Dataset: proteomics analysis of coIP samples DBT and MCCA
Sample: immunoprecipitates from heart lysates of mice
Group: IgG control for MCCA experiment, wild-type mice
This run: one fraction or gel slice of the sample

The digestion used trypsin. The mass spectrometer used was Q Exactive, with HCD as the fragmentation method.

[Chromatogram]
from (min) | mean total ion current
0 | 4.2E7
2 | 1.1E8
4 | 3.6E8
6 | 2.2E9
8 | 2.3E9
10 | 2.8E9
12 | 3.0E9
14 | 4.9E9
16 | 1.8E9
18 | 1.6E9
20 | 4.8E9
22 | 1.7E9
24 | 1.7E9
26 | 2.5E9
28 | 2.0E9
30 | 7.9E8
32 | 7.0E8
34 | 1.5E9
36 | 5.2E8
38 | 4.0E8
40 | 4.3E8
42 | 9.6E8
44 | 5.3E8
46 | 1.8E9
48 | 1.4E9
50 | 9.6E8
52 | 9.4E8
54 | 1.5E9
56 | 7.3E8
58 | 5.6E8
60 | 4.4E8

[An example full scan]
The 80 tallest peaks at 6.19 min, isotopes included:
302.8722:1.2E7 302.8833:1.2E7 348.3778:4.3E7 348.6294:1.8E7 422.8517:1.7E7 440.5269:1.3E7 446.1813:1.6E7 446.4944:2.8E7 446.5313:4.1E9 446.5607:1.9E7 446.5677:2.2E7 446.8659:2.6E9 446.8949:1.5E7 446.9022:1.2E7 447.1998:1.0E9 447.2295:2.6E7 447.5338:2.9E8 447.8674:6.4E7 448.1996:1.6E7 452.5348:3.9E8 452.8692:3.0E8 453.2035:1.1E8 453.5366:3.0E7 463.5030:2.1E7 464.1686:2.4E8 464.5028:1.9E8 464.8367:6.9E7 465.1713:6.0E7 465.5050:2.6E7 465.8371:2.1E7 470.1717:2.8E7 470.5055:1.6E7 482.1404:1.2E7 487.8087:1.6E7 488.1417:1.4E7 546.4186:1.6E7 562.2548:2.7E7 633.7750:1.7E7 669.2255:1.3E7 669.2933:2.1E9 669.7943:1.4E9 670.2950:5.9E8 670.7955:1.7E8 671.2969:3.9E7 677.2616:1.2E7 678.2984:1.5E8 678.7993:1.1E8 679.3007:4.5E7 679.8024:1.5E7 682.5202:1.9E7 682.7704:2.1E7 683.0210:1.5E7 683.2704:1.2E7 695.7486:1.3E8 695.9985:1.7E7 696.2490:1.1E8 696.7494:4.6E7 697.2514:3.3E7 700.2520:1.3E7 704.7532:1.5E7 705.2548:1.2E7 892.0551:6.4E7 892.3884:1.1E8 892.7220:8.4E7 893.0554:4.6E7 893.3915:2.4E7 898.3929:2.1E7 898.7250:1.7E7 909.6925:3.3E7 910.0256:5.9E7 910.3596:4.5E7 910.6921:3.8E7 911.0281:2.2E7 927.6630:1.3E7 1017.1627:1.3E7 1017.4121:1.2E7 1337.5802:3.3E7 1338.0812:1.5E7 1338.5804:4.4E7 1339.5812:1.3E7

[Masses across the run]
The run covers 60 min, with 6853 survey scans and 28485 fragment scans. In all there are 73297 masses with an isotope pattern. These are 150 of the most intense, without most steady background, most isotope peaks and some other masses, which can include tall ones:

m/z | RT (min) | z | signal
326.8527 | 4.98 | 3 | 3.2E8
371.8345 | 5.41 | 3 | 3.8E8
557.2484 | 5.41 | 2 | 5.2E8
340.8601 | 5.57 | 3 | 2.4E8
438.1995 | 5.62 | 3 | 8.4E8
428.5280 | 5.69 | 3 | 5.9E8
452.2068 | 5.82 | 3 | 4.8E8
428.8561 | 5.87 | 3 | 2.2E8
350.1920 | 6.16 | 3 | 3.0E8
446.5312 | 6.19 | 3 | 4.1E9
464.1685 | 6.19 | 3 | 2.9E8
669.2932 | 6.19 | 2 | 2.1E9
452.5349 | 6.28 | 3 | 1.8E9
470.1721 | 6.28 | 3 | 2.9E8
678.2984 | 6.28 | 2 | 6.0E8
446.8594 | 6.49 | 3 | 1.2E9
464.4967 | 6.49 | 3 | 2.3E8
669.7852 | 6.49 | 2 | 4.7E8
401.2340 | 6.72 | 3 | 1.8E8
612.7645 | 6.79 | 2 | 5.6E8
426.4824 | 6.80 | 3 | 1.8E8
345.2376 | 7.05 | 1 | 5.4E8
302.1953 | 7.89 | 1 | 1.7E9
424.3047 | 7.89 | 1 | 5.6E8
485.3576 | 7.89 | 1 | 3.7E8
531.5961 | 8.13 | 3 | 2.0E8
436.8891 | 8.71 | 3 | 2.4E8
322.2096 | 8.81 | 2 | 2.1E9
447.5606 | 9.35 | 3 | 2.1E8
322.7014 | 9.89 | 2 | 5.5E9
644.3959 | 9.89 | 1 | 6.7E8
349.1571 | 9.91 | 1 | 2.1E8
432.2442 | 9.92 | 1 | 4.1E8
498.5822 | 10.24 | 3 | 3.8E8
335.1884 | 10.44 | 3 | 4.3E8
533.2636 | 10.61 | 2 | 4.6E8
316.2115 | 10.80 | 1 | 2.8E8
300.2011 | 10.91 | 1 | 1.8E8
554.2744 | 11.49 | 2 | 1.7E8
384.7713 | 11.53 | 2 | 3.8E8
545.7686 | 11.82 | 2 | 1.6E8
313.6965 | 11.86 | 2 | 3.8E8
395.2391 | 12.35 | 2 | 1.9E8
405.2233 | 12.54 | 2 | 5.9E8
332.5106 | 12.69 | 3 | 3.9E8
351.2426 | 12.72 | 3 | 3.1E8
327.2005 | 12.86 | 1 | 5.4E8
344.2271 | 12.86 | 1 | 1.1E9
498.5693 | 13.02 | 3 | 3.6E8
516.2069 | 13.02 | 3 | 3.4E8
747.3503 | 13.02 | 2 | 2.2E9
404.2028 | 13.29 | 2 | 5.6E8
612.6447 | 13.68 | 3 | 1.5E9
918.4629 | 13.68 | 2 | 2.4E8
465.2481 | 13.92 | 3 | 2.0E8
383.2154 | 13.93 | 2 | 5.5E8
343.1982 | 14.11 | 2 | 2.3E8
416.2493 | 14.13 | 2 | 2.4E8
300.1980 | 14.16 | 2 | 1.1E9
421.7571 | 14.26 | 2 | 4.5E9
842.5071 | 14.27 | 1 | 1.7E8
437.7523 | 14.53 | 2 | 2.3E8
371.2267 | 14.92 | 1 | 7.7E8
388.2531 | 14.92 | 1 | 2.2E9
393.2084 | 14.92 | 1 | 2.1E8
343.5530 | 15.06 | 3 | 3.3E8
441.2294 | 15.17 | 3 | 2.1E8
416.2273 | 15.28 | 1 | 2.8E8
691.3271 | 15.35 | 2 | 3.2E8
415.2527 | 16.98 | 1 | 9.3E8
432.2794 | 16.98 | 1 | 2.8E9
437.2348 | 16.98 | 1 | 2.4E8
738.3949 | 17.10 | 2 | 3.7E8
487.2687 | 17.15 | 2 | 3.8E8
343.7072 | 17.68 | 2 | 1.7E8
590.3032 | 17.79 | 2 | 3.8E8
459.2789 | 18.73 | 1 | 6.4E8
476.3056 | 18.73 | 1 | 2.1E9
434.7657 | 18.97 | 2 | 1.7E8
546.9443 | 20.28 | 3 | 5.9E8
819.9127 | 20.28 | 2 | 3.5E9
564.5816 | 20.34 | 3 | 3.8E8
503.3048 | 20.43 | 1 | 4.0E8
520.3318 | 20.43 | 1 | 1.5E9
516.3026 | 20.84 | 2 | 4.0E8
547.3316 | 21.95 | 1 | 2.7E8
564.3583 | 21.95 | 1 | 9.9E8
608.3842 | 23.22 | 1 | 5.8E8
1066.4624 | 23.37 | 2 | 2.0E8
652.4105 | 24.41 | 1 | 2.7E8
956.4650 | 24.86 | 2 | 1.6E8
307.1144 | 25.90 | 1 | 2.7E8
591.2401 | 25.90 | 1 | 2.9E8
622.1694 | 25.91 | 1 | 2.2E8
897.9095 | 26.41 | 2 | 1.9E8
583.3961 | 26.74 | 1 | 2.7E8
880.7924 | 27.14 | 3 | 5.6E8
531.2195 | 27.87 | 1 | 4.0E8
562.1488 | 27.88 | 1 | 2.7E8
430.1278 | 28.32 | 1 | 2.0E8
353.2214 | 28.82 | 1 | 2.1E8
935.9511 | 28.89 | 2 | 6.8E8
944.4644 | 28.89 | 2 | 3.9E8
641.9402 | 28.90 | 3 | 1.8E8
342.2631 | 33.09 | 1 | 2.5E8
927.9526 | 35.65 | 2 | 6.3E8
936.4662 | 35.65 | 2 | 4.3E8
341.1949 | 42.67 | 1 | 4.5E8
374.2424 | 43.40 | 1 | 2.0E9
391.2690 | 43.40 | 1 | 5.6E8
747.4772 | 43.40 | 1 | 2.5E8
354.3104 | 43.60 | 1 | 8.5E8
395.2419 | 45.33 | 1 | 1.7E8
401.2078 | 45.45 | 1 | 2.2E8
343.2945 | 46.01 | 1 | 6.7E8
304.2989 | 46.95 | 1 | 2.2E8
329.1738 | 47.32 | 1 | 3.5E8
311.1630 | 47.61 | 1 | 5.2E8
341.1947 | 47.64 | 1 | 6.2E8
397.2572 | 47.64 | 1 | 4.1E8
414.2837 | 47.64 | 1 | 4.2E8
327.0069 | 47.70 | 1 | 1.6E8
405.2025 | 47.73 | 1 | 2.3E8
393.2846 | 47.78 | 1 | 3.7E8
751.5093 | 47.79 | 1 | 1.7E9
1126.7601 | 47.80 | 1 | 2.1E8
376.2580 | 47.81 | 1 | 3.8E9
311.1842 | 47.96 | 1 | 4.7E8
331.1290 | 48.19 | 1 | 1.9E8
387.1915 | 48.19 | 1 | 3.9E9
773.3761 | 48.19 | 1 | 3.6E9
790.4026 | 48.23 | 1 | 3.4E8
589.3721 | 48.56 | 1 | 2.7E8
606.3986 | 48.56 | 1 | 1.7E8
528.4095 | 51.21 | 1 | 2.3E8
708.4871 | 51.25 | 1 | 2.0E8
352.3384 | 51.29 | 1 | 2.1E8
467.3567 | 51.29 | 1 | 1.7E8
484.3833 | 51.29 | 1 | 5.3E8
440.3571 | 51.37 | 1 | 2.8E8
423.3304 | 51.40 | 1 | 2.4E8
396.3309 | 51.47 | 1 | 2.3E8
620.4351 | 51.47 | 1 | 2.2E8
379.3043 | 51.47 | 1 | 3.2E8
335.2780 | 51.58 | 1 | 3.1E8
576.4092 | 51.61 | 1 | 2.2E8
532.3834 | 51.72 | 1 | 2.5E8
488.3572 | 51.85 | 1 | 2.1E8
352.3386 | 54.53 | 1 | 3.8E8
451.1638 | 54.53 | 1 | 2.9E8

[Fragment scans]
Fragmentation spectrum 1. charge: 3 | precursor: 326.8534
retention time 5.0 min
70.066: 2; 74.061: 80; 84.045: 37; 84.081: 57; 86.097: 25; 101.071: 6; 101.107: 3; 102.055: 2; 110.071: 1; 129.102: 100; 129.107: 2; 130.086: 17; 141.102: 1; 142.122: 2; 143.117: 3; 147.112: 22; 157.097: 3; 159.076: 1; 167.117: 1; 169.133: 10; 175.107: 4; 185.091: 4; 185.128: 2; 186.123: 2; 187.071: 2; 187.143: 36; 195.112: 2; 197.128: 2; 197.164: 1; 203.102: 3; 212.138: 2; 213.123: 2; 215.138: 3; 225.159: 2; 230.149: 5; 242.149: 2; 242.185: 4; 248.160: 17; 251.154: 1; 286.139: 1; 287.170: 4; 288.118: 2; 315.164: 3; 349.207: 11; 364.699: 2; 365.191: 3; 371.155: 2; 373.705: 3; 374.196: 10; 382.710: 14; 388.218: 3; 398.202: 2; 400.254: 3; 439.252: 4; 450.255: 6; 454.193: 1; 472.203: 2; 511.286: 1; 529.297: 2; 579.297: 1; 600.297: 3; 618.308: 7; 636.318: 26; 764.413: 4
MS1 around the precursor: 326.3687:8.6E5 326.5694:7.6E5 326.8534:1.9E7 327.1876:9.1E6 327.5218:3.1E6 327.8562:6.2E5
Fragment matches: y1(2+) 74.06 | immonium E-H2O 84.05 | immonium K-NH3 84.08 | immonium L/I 86.10 | immonium K 101.11 | immonium E 102.06 | y1-H2O 129.10 | y1-NH3 130.09 | y1 147.11 | int(GE-CO) 159.08 | y3(2+) 175.11 | int(TT-H2O) 185.09 | int(KG) 186.12 | int(GE) 187.07 | a2 187.14 | b2-H2O 197.13 | int(TT) 203.10 | b2 215.14 | y2-H2O 230.15 | int(LK) 242.19 | y2 248.16 | int(GET) 288.12 | int(KGE) 315.16 | y3 349.21 | y7-H2O(2+) 373.71 | y7-NH3(2+) 374.20 | y7(2+) 382.71 | b4 400.25 | y8(2+) 439.25 | y4 450.26 | b5-H2O 511.29 | b5 529.30 | y5 579.30 | y6-H2O 618.31 | y6 636.32 | y7 764.41
Best hit: TLKGETTTK [99%]
From: Immunoglobulin G-binding protein G (spg, P06654, Streptococcus sp.), a common contaminant

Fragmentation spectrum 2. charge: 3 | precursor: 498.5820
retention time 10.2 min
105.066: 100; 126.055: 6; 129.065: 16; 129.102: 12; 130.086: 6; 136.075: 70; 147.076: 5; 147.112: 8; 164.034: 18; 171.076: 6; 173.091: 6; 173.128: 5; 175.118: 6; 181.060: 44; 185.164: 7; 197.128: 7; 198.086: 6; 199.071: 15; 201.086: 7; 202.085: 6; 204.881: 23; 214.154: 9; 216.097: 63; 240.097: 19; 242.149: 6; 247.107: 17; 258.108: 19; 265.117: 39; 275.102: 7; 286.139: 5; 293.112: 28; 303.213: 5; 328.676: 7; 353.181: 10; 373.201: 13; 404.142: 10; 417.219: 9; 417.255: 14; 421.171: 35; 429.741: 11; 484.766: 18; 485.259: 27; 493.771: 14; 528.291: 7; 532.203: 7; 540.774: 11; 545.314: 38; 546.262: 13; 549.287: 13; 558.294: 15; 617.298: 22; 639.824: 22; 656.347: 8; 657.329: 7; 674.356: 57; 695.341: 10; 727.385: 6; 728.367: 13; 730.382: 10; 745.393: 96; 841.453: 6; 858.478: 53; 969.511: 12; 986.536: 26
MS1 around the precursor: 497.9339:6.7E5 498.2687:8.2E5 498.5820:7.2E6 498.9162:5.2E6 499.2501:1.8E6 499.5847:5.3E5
Fragment matches: y1-H2O 129.10 | y1-NH3 130.09 | immonium Y 136.08 | y1 147.11 | int(AE-CO) 173.09 | b2-H2O 198.09 | b2-NH3 199.07 | int(AE) 201.09 | int(QL-CO) 214.15 | b2 216.10 | int(EQ-H2O) 240.10 | int(QL) 242.15 | int(EQ) 258.11 | int(YE-CO) 265.12 | int(YE-H2O) 275.10 | int(YE) 293.11 | y2 303.21 | y5-H2O(2+) 328.68 | y6(2+) 373.20 | y3 417.26 | int(QYE) 421.17 | y7(2+) 429.74 | y8-H2O(2+) 484.77 | y8-NH3(2+) 485.26 | y8(2+) 493.77 | y4-NH3 528.29 | y4 545.31 | y9-H2O(2+) 549.29 | y9(2+) 558.29 | y10(2+) 639.82 | y5-H2O 656.35 | y5-NH3 657.33 | y5 674.36 | y11-NH3(2+) 695.34 | y6-H2O 727.39 | y6-NH3 728.37 | y6 745.39 | y7-NH3 841.45 | y7 858.48 | y8-NH3 969.51 | y8 986.54
Best hit: SQYEQLAEQNRK [99%]
From: Keratin, type I cytoskeletal 10 (KRT10, P13645, Homo sapiens) (or a close relative), a common contaminant

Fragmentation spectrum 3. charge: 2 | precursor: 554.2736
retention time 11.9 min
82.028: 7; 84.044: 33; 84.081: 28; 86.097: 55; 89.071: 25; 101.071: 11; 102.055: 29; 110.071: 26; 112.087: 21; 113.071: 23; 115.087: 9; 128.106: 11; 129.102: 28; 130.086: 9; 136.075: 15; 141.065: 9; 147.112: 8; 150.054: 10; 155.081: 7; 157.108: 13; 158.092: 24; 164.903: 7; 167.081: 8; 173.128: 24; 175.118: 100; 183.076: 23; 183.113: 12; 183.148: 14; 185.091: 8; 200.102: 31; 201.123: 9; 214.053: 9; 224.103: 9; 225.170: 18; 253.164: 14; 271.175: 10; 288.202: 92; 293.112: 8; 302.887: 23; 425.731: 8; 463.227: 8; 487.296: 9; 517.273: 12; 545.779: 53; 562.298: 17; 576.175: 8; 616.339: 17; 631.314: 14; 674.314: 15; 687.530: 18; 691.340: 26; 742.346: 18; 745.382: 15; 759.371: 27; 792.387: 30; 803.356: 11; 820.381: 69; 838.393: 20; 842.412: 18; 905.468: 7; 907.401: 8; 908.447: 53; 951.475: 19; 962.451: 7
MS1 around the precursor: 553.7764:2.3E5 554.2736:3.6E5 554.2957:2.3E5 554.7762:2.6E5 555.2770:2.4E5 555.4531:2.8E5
Fragment matches: immonium E-H2O 84.04 | immonium L/I 86.10 | immonium Q 101.07 | immonium E 102.06 | immonium R-NH3 112.09 | immonium Y 136.08 | y1-H2O 157.11 | y1-NH3 158.09 | y1 175.12 | b2-NH3 183.08 | b2 200.10 | y4 487.30 | y5 616.34 | y6 745.38 | y7 908.45
Best hit: AQYEEIAQR [99%]
From: Keratin, type II cytoskeletal 2 epidermal (KRT2, P35908, Homo sapiens) (or a close relative), a common contaminant
Looks chimeric with: RLYEEEIR/2 at m/z 554.29, with y2 288.20 | b4 562.30 | b5 691.34 | b6 820.38 | y6 838.39 | y7 951.48

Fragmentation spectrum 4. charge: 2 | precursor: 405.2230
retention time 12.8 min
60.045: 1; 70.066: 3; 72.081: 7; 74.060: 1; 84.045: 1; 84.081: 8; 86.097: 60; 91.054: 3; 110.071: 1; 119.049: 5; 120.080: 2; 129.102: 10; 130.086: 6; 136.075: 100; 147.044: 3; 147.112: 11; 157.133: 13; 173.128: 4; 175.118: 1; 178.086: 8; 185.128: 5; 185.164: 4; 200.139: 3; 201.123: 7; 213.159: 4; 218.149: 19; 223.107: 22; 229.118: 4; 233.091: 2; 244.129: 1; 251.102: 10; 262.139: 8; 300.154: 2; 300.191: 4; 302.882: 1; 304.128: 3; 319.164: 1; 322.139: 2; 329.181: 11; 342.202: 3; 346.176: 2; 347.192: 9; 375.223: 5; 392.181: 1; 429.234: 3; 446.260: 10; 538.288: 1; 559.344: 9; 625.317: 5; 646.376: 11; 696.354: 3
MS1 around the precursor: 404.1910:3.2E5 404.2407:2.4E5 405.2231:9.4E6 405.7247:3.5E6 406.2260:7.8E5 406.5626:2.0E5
Fragment matches: immonium S 60.05 | immonium V 72.08 | immonium E-H2O 84.05 | immonium K-NH3 84.08 | immonium L/I 86.10 | y1-H2O 129.10 | y1-NH3 130.09 | immonium Y 136.08 | y1 147.11 | int(LV-CO) 185.16 | y2-H2O 200.14 | y2-NH3 201.12 | int(LV) 213.16 | y2 218.15 | a2 223.11 | int(VE) 229.12 | b2-H2O 233.09 | b2 251.10 | int(VEA) 300.15 | int(SLV) 300.19 | y3-H2O 329.18 | int(LVE) 342.20 | b3-H2O 346.18 | y3 347.19 | y4-NH3 429.23 | y4 446.26 | y5 559.34 | y6 646.38
Best hit: YSLVEAK [99%]
From: Desmoplakin (Dsp, E9Q557)

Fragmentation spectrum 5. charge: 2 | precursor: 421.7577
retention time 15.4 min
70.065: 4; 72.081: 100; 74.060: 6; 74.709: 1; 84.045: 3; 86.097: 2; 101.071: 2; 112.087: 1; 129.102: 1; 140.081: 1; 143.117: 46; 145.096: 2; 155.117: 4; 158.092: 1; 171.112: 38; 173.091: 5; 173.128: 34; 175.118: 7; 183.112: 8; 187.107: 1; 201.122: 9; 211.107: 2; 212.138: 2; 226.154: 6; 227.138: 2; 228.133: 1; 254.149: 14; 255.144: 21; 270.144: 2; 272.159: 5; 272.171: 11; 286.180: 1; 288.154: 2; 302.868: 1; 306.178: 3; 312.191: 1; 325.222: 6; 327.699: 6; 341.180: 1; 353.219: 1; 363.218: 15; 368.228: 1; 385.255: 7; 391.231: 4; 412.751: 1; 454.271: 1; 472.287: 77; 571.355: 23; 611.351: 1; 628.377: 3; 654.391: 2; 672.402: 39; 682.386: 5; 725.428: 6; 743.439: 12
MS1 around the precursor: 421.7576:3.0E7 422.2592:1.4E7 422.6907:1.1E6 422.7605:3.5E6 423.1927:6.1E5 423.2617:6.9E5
Fragment matches: immonium P 70.07 | immonium V 72.08 | immonium T 74.06 | immonium L/I 86.10 | immonium R-NH3 112.09 | a2 143.12 | int(AT-CO) 145.10 | y1-NH3 158.09 | b2 171.11 | int(AT) 173.09 | int(TV-CO) 173.13 | y1 175.12 | int(TV-H2O) 183.11 | int(VS) 187.11 | int(TV) 201.12 | y4-NH3(2+) 228.13 | b3-H2O 254.15 | y2-NH3 255.14 | int(TVS-H2O) 270.14 | b3 272.16 | y2 272.17 | y5(2+) 286.18 | int(TVS) 288.15 | y6-H2O(2+) 327.70 | b4-H2O 353.22 | y7-H2O(2+) 363.22 | y3-NH3 368.23 | y3 385.26 | precursor-H2O(2+) 412.75 | y4-H2O 454.27 | y4 472.29 | y6-H2O 654.39 | y6 672.40 | y7-H2O 725.43 | y7 743.44
Best hit: VATVSLPR [99%]
From: Trypsin (P00761, Sus scrofa), a common contaminant

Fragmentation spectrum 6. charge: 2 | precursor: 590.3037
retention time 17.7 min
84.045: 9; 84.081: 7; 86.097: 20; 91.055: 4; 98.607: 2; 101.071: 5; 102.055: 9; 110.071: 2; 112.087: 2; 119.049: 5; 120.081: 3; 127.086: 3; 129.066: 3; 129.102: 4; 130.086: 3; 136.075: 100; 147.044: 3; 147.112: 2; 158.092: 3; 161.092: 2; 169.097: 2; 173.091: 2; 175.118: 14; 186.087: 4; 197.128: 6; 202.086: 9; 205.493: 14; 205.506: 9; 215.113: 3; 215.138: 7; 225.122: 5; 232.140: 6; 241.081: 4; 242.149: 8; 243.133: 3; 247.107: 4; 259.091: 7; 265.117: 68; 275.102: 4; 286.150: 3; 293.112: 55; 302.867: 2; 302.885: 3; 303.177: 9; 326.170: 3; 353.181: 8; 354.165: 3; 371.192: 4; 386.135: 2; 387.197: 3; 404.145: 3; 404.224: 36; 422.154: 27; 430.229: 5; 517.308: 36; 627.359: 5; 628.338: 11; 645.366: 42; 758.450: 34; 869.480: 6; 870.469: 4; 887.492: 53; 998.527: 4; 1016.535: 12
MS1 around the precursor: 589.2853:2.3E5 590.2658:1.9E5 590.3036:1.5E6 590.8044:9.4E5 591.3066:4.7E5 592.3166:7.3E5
Fragment matches: immonium E-H2O 84.05 | immonium L/I 86.10 | immonium Q 101.07 | immonium E 102.06 | immonium R-NH3 112.09 | int(AG) 129.07 | immonium Y 136.08 | y1-NH3 158.09 | int(TA) 173.09 | y1 175.12 | int(IT-H2O) 197.13 | y2-NH3 215.11 | int(IT) 215.14 | int(EL-H2O) 225.12 | y2 232.14 | int(EE-H2O) 241.08 | int(LQ) 242.15 | int(EL) 243.13 | int(EE) 259.09 | a2 265.12 | b2-H2O 275.10 | y3-NH3 286.15 | b2 293.11 | y3 303.18 | int(ELQ-H2O) 353.18 | int(ELQ) 371.19 | y4-NH3 387.20 | b3-H2O 404.15 | y4 404.22 | b3 422.15 | y5 517.31 | y6-H2O 627.36 | y6-NH3 628.34 | y6 645.37 | y7 758.45 | y8-H2O 869.48 | y8-NH3 870.47 | y8 887.49 | y9-H2O 998.53 | y9 1016.54
Best hit: YEELQITAGR [99%]
From: Keratin, type II cytoskeletal 1 (KRT1, P04264, Homo sapiens) (or a close relative), a common contaminant

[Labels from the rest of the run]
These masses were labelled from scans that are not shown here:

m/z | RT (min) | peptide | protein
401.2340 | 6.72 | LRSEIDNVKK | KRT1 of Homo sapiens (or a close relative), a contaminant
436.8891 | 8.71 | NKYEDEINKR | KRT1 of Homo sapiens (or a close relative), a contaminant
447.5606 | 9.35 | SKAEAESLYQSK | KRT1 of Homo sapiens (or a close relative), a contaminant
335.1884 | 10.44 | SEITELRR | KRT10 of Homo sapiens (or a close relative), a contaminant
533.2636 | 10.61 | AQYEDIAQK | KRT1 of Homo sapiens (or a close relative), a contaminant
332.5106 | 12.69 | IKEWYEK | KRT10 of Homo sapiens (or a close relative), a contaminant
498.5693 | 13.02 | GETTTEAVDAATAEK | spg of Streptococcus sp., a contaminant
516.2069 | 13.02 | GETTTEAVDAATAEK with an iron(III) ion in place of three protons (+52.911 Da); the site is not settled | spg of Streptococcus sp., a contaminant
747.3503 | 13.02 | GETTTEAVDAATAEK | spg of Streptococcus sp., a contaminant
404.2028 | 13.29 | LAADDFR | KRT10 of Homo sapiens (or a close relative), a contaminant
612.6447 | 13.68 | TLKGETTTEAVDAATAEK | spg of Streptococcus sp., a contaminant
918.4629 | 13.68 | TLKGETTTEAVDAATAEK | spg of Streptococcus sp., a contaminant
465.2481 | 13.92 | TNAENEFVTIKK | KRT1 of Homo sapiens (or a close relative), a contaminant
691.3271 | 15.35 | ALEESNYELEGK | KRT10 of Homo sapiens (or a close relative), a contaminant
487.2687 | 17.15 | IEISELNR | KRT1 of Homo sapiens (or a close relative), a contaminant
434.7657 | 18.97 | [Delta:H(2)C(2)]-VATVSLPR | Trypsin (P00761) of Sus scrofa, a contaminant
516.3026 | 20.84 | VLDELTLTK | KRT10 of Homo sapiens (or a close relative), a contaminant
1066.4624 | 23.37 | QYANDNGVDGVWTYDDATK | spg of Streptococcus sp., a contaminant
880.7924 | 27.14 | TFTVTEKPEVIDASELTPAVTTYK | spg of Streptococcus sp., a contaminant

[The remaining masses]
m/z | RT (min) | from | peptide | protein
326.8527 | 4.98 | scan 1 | TLKGETTTK | spg of Streptococcus sp., a contaminant
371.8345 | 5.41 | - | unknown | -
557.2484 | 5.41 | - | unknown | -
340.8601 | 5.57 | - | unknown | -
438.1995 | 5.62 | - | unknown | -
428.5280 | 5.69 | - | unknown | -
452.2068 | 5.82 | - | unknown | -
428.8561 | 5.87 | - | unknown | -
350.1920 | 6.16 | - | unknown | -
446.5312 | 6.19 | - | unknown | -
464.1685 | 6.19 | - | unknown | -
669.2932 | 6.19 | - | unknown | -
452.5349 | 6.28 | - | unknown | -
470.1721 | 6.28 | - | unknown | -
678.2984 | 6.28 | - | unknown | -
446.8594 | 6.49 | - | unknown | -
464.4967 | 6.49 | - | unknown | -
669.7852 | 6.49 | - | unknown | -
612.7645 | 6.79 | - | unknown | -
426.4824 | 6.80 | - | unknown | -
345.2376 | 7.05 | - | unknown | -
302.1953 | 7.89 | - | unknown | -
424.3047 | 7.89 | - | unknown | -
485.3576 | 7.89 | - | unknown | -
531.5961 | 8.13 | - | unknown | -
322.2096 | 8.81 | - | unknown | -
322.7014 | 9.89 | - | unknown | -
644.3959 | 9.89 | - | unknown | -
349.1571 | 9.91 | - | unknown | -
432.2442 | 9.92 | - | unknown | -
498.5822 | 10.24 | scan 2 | SQYEQLAEQNRK | KRT10 of Homo sapiens (or a close relative), a contaminant
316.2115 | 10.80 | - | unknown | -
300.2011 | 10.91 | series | likely an ethoxylated polymer, in a series 44.026 Da apart in neutral mass | -
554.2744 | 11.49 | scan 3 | AQYEEIAQR | KRT2 of Homo sapiens (or a close relative), a contaminant
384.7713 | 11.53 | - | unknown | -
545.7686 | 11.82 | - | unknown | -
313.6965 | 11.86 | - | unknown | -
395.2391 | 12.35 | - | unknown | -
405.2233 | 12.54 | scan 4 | YSLVEAK | Dsp
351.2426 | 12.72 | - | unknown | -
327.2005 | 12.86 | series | likely an ethoxylated polymer, in a series 44.026 Da apart in neutral mass | -
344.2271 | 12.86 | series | likely an ethoxylated polymer, in a series 44.026 Da apart in neutral mass | -
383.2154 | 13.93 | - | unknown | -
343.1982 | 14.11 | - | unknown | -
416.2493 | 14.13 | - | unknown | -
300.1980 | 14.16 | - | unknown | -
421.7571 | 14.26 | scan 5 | VATVSLPR | Trypsin (P00761) of Sus scrofa, a contaminant
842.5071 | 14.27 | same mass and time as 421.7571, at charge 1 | VATVSLPR | Trypsin (P00761) of Sus scrofa, a contaminant
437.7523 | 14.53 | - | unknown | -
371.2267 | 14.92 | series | likely an ethoxylated polymer, in a series 44.026 Da apart in neutral mass | -
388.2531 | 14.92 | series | likely an ethoxylated polymer, in a series 44.026 Da apart in neutral mass | -
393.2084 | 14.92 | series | likely an ethoxylated polymer, in a series 44.026 Da apart in neutral mass | -
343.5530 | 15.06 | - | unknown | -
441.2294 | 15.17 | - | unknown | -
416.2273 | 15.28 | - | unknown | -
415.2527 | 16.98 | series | likely an ethoxylated polymer, in a series 44.026 Da apart in neutral mass | -
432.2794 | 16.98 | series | likely an ethoxylated polymer, in a series 44.026 Da apart in neutral mass | -
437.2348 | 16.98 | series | likely an ethoxylated polymer, in a series 44.026 Da apart in neutral mass | -
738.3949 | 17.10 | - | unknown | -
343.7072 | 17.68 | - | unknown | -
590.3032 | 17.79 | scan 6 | YEELQITAGR | KRT1 of Homo sapiens (or a close relative), a contaminant
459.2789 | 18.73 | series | likely an ethoxylated polymer, in a series 44.026 Da apart in neutral mass | -
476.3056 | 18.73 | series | likely an ethoxylated polymer, in a series 44.026 Da apart in neutral mass | -
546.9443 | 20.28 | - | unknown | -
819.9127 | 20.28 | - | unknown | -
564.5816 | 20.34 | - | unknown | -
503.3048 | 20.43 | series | likely an ethoxylated polymer, in a series 44.026 Da apart in neutral mass | -
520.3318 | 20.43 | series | likely an ethoxylated polymer, in a series 44.026 Da apart in neutral mass | -
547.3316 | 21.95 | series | likely an ethoxylated polymer, in a series 44.026 Da apart in neutral mass | -
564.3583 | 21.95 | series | likely an ethoxylated polymer, in a series 44.026 Da apart in neutral mass | -
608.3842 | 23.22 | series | likely an ethoxylated polymer, in a series 44.026 Da apart in neutral mass | -
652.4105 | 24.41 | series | likely an ethoxylated polymer, in a series 44.026 Da apart in neutral mass | -
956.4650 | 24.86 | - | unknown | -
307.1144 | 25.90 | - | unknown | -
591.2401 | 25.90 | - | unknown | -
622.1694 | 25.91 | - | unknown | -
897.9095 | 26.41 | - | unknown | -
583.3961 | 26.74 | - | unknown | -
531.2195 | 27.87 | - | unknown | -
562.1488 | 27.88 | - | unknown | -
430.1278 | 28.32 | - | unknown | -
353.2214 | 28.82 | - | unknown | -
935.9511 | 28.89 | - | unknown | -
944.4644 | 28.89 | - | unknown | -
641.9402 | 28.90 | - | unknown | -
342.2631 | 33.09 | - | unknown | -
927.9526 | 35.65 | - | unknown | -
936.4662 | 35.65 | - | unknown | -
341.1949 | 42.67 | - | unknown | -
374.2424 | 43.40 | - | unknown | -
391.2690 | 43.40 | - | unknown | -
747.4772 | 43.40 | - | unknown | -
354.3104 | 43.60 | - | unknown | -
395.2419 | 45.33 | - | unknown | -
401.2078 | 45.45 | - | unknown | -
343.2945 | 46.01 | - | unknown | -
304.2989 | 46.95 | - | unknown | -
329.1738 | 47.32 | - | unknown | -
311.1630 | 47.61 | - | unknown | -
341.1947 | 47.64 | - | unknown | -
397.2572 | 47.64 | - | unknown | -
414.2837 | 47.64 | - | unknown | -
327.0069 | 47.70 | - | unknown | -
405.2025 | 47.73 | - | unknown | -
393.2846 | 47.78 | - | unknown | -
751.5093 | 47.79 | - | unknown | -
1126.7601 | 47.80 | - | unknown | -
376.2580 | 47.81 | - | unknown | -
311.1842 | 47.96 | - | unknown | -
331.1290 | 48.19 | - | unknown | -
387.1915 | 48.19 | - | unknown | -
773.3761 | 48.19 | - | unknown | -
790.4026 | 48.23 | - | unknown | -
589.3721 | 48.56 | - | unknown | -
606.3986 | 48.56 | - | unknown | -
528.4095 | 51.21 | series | likely an ethoxylated polymer, in a series 44.026 Da apart in neutral mass | -
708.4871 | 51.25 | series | likely an ethoxylated polymer, in a series 44.026 Da apart in neutral mass | -
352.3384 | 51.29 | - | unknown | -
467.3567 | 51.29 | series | likely an ethoxylated polymer, in a series 44.026 Da apart in neutral mass | -
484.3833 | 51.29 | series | likely an ethoxylated polymer, in a series 44.026 Da apart in neutral mass | -
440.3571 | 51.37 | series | likely an ethoxylated polymer, in a series 44.026 Da apart in neutral mass | -
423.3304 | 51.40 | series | likely an ethoxylated polymer, in a series 44.026 Da apart in neutral mass | -
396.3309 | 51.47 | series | likely an ethoxylated polymer, in a series 44.026 Da apart in neutral mass | -
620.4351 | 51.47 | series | likely an ethoxylated polymer, in a series 44.026 Da apart in neutral mass | -
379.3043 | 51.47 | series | likely an ethoxylated polymer, in a series 44.026 Da apart in neutral mass | -
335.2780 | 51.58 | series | likely an ethoxylated polymer, in a series 44.026 Da apart in neutral mass | -
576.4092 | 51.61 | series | likely an ethoxylated polymer, in a series 44.026 Da apart in neutral mass | -
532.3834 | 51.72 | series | likely an ethoxylated polymer, in a series 44.026 Da apart in neutral mass | -
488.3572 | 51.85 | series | likely an ethoxylated polymer, in a series 44.026 Da apart in neutral mass | -
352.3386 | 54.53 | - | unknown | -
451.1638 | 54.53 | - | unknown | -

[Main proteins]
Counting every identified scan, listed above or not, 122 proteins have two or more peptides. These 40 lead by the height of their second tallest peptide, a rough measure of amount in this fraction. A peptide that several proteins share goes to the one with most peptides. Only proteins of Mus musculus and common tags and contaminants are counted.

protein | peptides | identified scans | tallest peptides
Immunoglobulin G-binding protein G (spg, P06654, Streptococcus sp.), a common contaminant | 68 | 314 | 2.2E9 1.5E9 9.3E8
Keratin, type I cytoskeletal 10 (KRT10, P13645, Homo sapiens), a common contaminant | 46 | 146 | 5.6E8 4.3E8 4.0E8
Keratin, type II cytoskeletal 1 (KRT1, P04264, Homo sapiens), a common contaminant | 63 | 252 | 4.6E8 3.8E8 3.8E8
Keratin, type II cytoskeletal 2 epidermal (KRT2, P35908, Homo sapiens), a common contaminant | 51 | 125 | 2.8E8 1.7E8 1.6E8
Trypsin (P00761, Sus scrofa), a common contaminant | 8 | 68 | 4.5E9 1.1E8 2.6E7
Albumin (ALB, P02769, Bos taurus), a common contaminant | 47 | 109 | 1.7E8 1.0E8 8.9E7
Myosin-6 (Myh6, Q02566) | 152 | 347 | 1.2E8 9.9E7 9.7E7
Keratin, type I cytoskeletal 9 (KRT9, P35527, Homo sapiens), a common contaminant | 35 | 92 | 1.6E8 9.5E7 9.3E7
Titin (Ttn, A2ASS6) | 1113 | 1490 | 8.8E7 6.5E7 4.1E7
Basement membrane-specific heparan sulfate proteoglycan core protein (Hspg2, Q05793) | 121 | 193 | 9.2E7 3.7E7 3.1E7
Keratin, type I cytoskeletal 14 (KRT14, P02533, Homo sapiens), a common contaminant | 23 | 34 | 2.9E7 2.6E7 1.7E7
Collagen alpha-1(I) chain (Col1a1, P11087) | 17 | 24 | 2.7E7 2.6E7 2.0E7
Keratin, type II cytoskeletal 5 (KRT5, P13647, Homo sapiens), a common contaminant | 28 | 41 | 2.4E7 2.4E7 2.3E7
Collagen alpha-2(IV) chain (Col4a2, P08122) | 16 | 27 | 2.5E7 2.3E7 1.5E7
Laminin subunit alpha-2 (Lama2, Q60675) | 78 | 107 | 3.6E7 2.1E7 2.0E7
Collagen alpha-1(IV) chain (Col4a1, P02463) | 9 | 16 | 3.2E7 2.1E7 1.7E7
Collagen alpha-1(III) chain (Col3a1, P08121) | 18 | 23 | 3.3E7 1.7E7 1.4E7
Laminin subunit gamma-1 (Lamc1, P02468) | 41 | 56 | 2.2E7 1.4E7 1.3E7
Collagen alpha-2(I) chain (Col1a2, Q01149) | 22 | 26 | 1.4E7 1.4E7 1.1E7
Plectin (Plec, Q9QXS1) | 184 | 220 | 2.9E7 1.2E7 1.2E7
Desmoplakin (Dsp, E9Q557) | 104 | 125 | 5.9E8 1.2E7 1.2E7
Spectrin alpha chain, non-erythrocytic 1 (Sptan1, P16546) | 84 | 97 | 1.4E7 1.1E7 1.0E7
ADP/ATP translocase 1 (Slc25a4, P48962) | 15 | 17 | 2.0E7 1.1E7 8.7E6
Keratin, type II cuticular Hb5 (Krt85, Q9Z2T6), a common contaminant | 13 | 14 | 1.2E7 1.0E7 6.5E6
Fibrillin-1 (Fbn1, Q61554) | 24 | 27 | 1.1E7 8.9E6 6.4E6
Spectrin beta chain, non-erythrocytic 1 (Sptbn1, Q62261) | 52 | 60 | 1.0E7 8.8E6 6.5E6
Myosin-9 (Myh9, Q8VDD5) | 58 | 69 | 1.3E7 8.7E6 7.9E6
Collagen alpha-1(VI) chain (Col6a1, Q04857) | 15 | 20 | 1.1E7 8.1E6 4.9E6
Collagen alpha-1(XV) chain (Col15a1, O35206) | 13 | 16 | 8.4E6 8.1E6 6.0E6
Obscurin (Obscn, A2AAJ9) | 53 | 55 | 1.2E7 7.8E6 7.7E6
Laminin subunit beta-2 (Lamb2, Q61292) | 35 | 41 | 8.0E6 7.7E6 6.9E6
Sarcoplasmic/endoplasmic reticulum calcium ATPase 2 (Atp2a2, O55143) | 25 | 38 | 8.4E6 7.7E6 6.3E6
Collagen alpha-2(VI) chain (Col6a2, Q02788) | 10 | 11 | 8.1E6 7.5E6 6.5E6
Filamin-C (Flnc, Q8VHX6) | 67 | 73 | 8.6E6 7.0E6 6.7E6
Actin, alpha cardiac muscle 1 (Actc1, P68033) (or a close relative) | 9 | 11 | 6.6E6 6.4E6 4.2E6
Hornerin (HRNR, Q86YZ3, Homo sapiens), a common contaminant | 12 | 16 | 5.9E7 6.1E6 2.7E6
Myosin-11 (Myh11, O08638) | 39 | 42 | 6.4E6 5.9E6 5.3E6
Heterogeneous nuclear ribonucleoprotein U (Hnrnpu, Q8VEK3) | 7 | 8 | 6.9E6 5.6E6 2.0E6
trypsin (Try10, Q792Z1) | 2 | 9 | 2.5E7 5.5E6
Filaggrin-2 (FLG2, Q5D862, Homo sapiens), a common contaminant | 6 | 8 | 7.3E6 5.5E6 4.0E6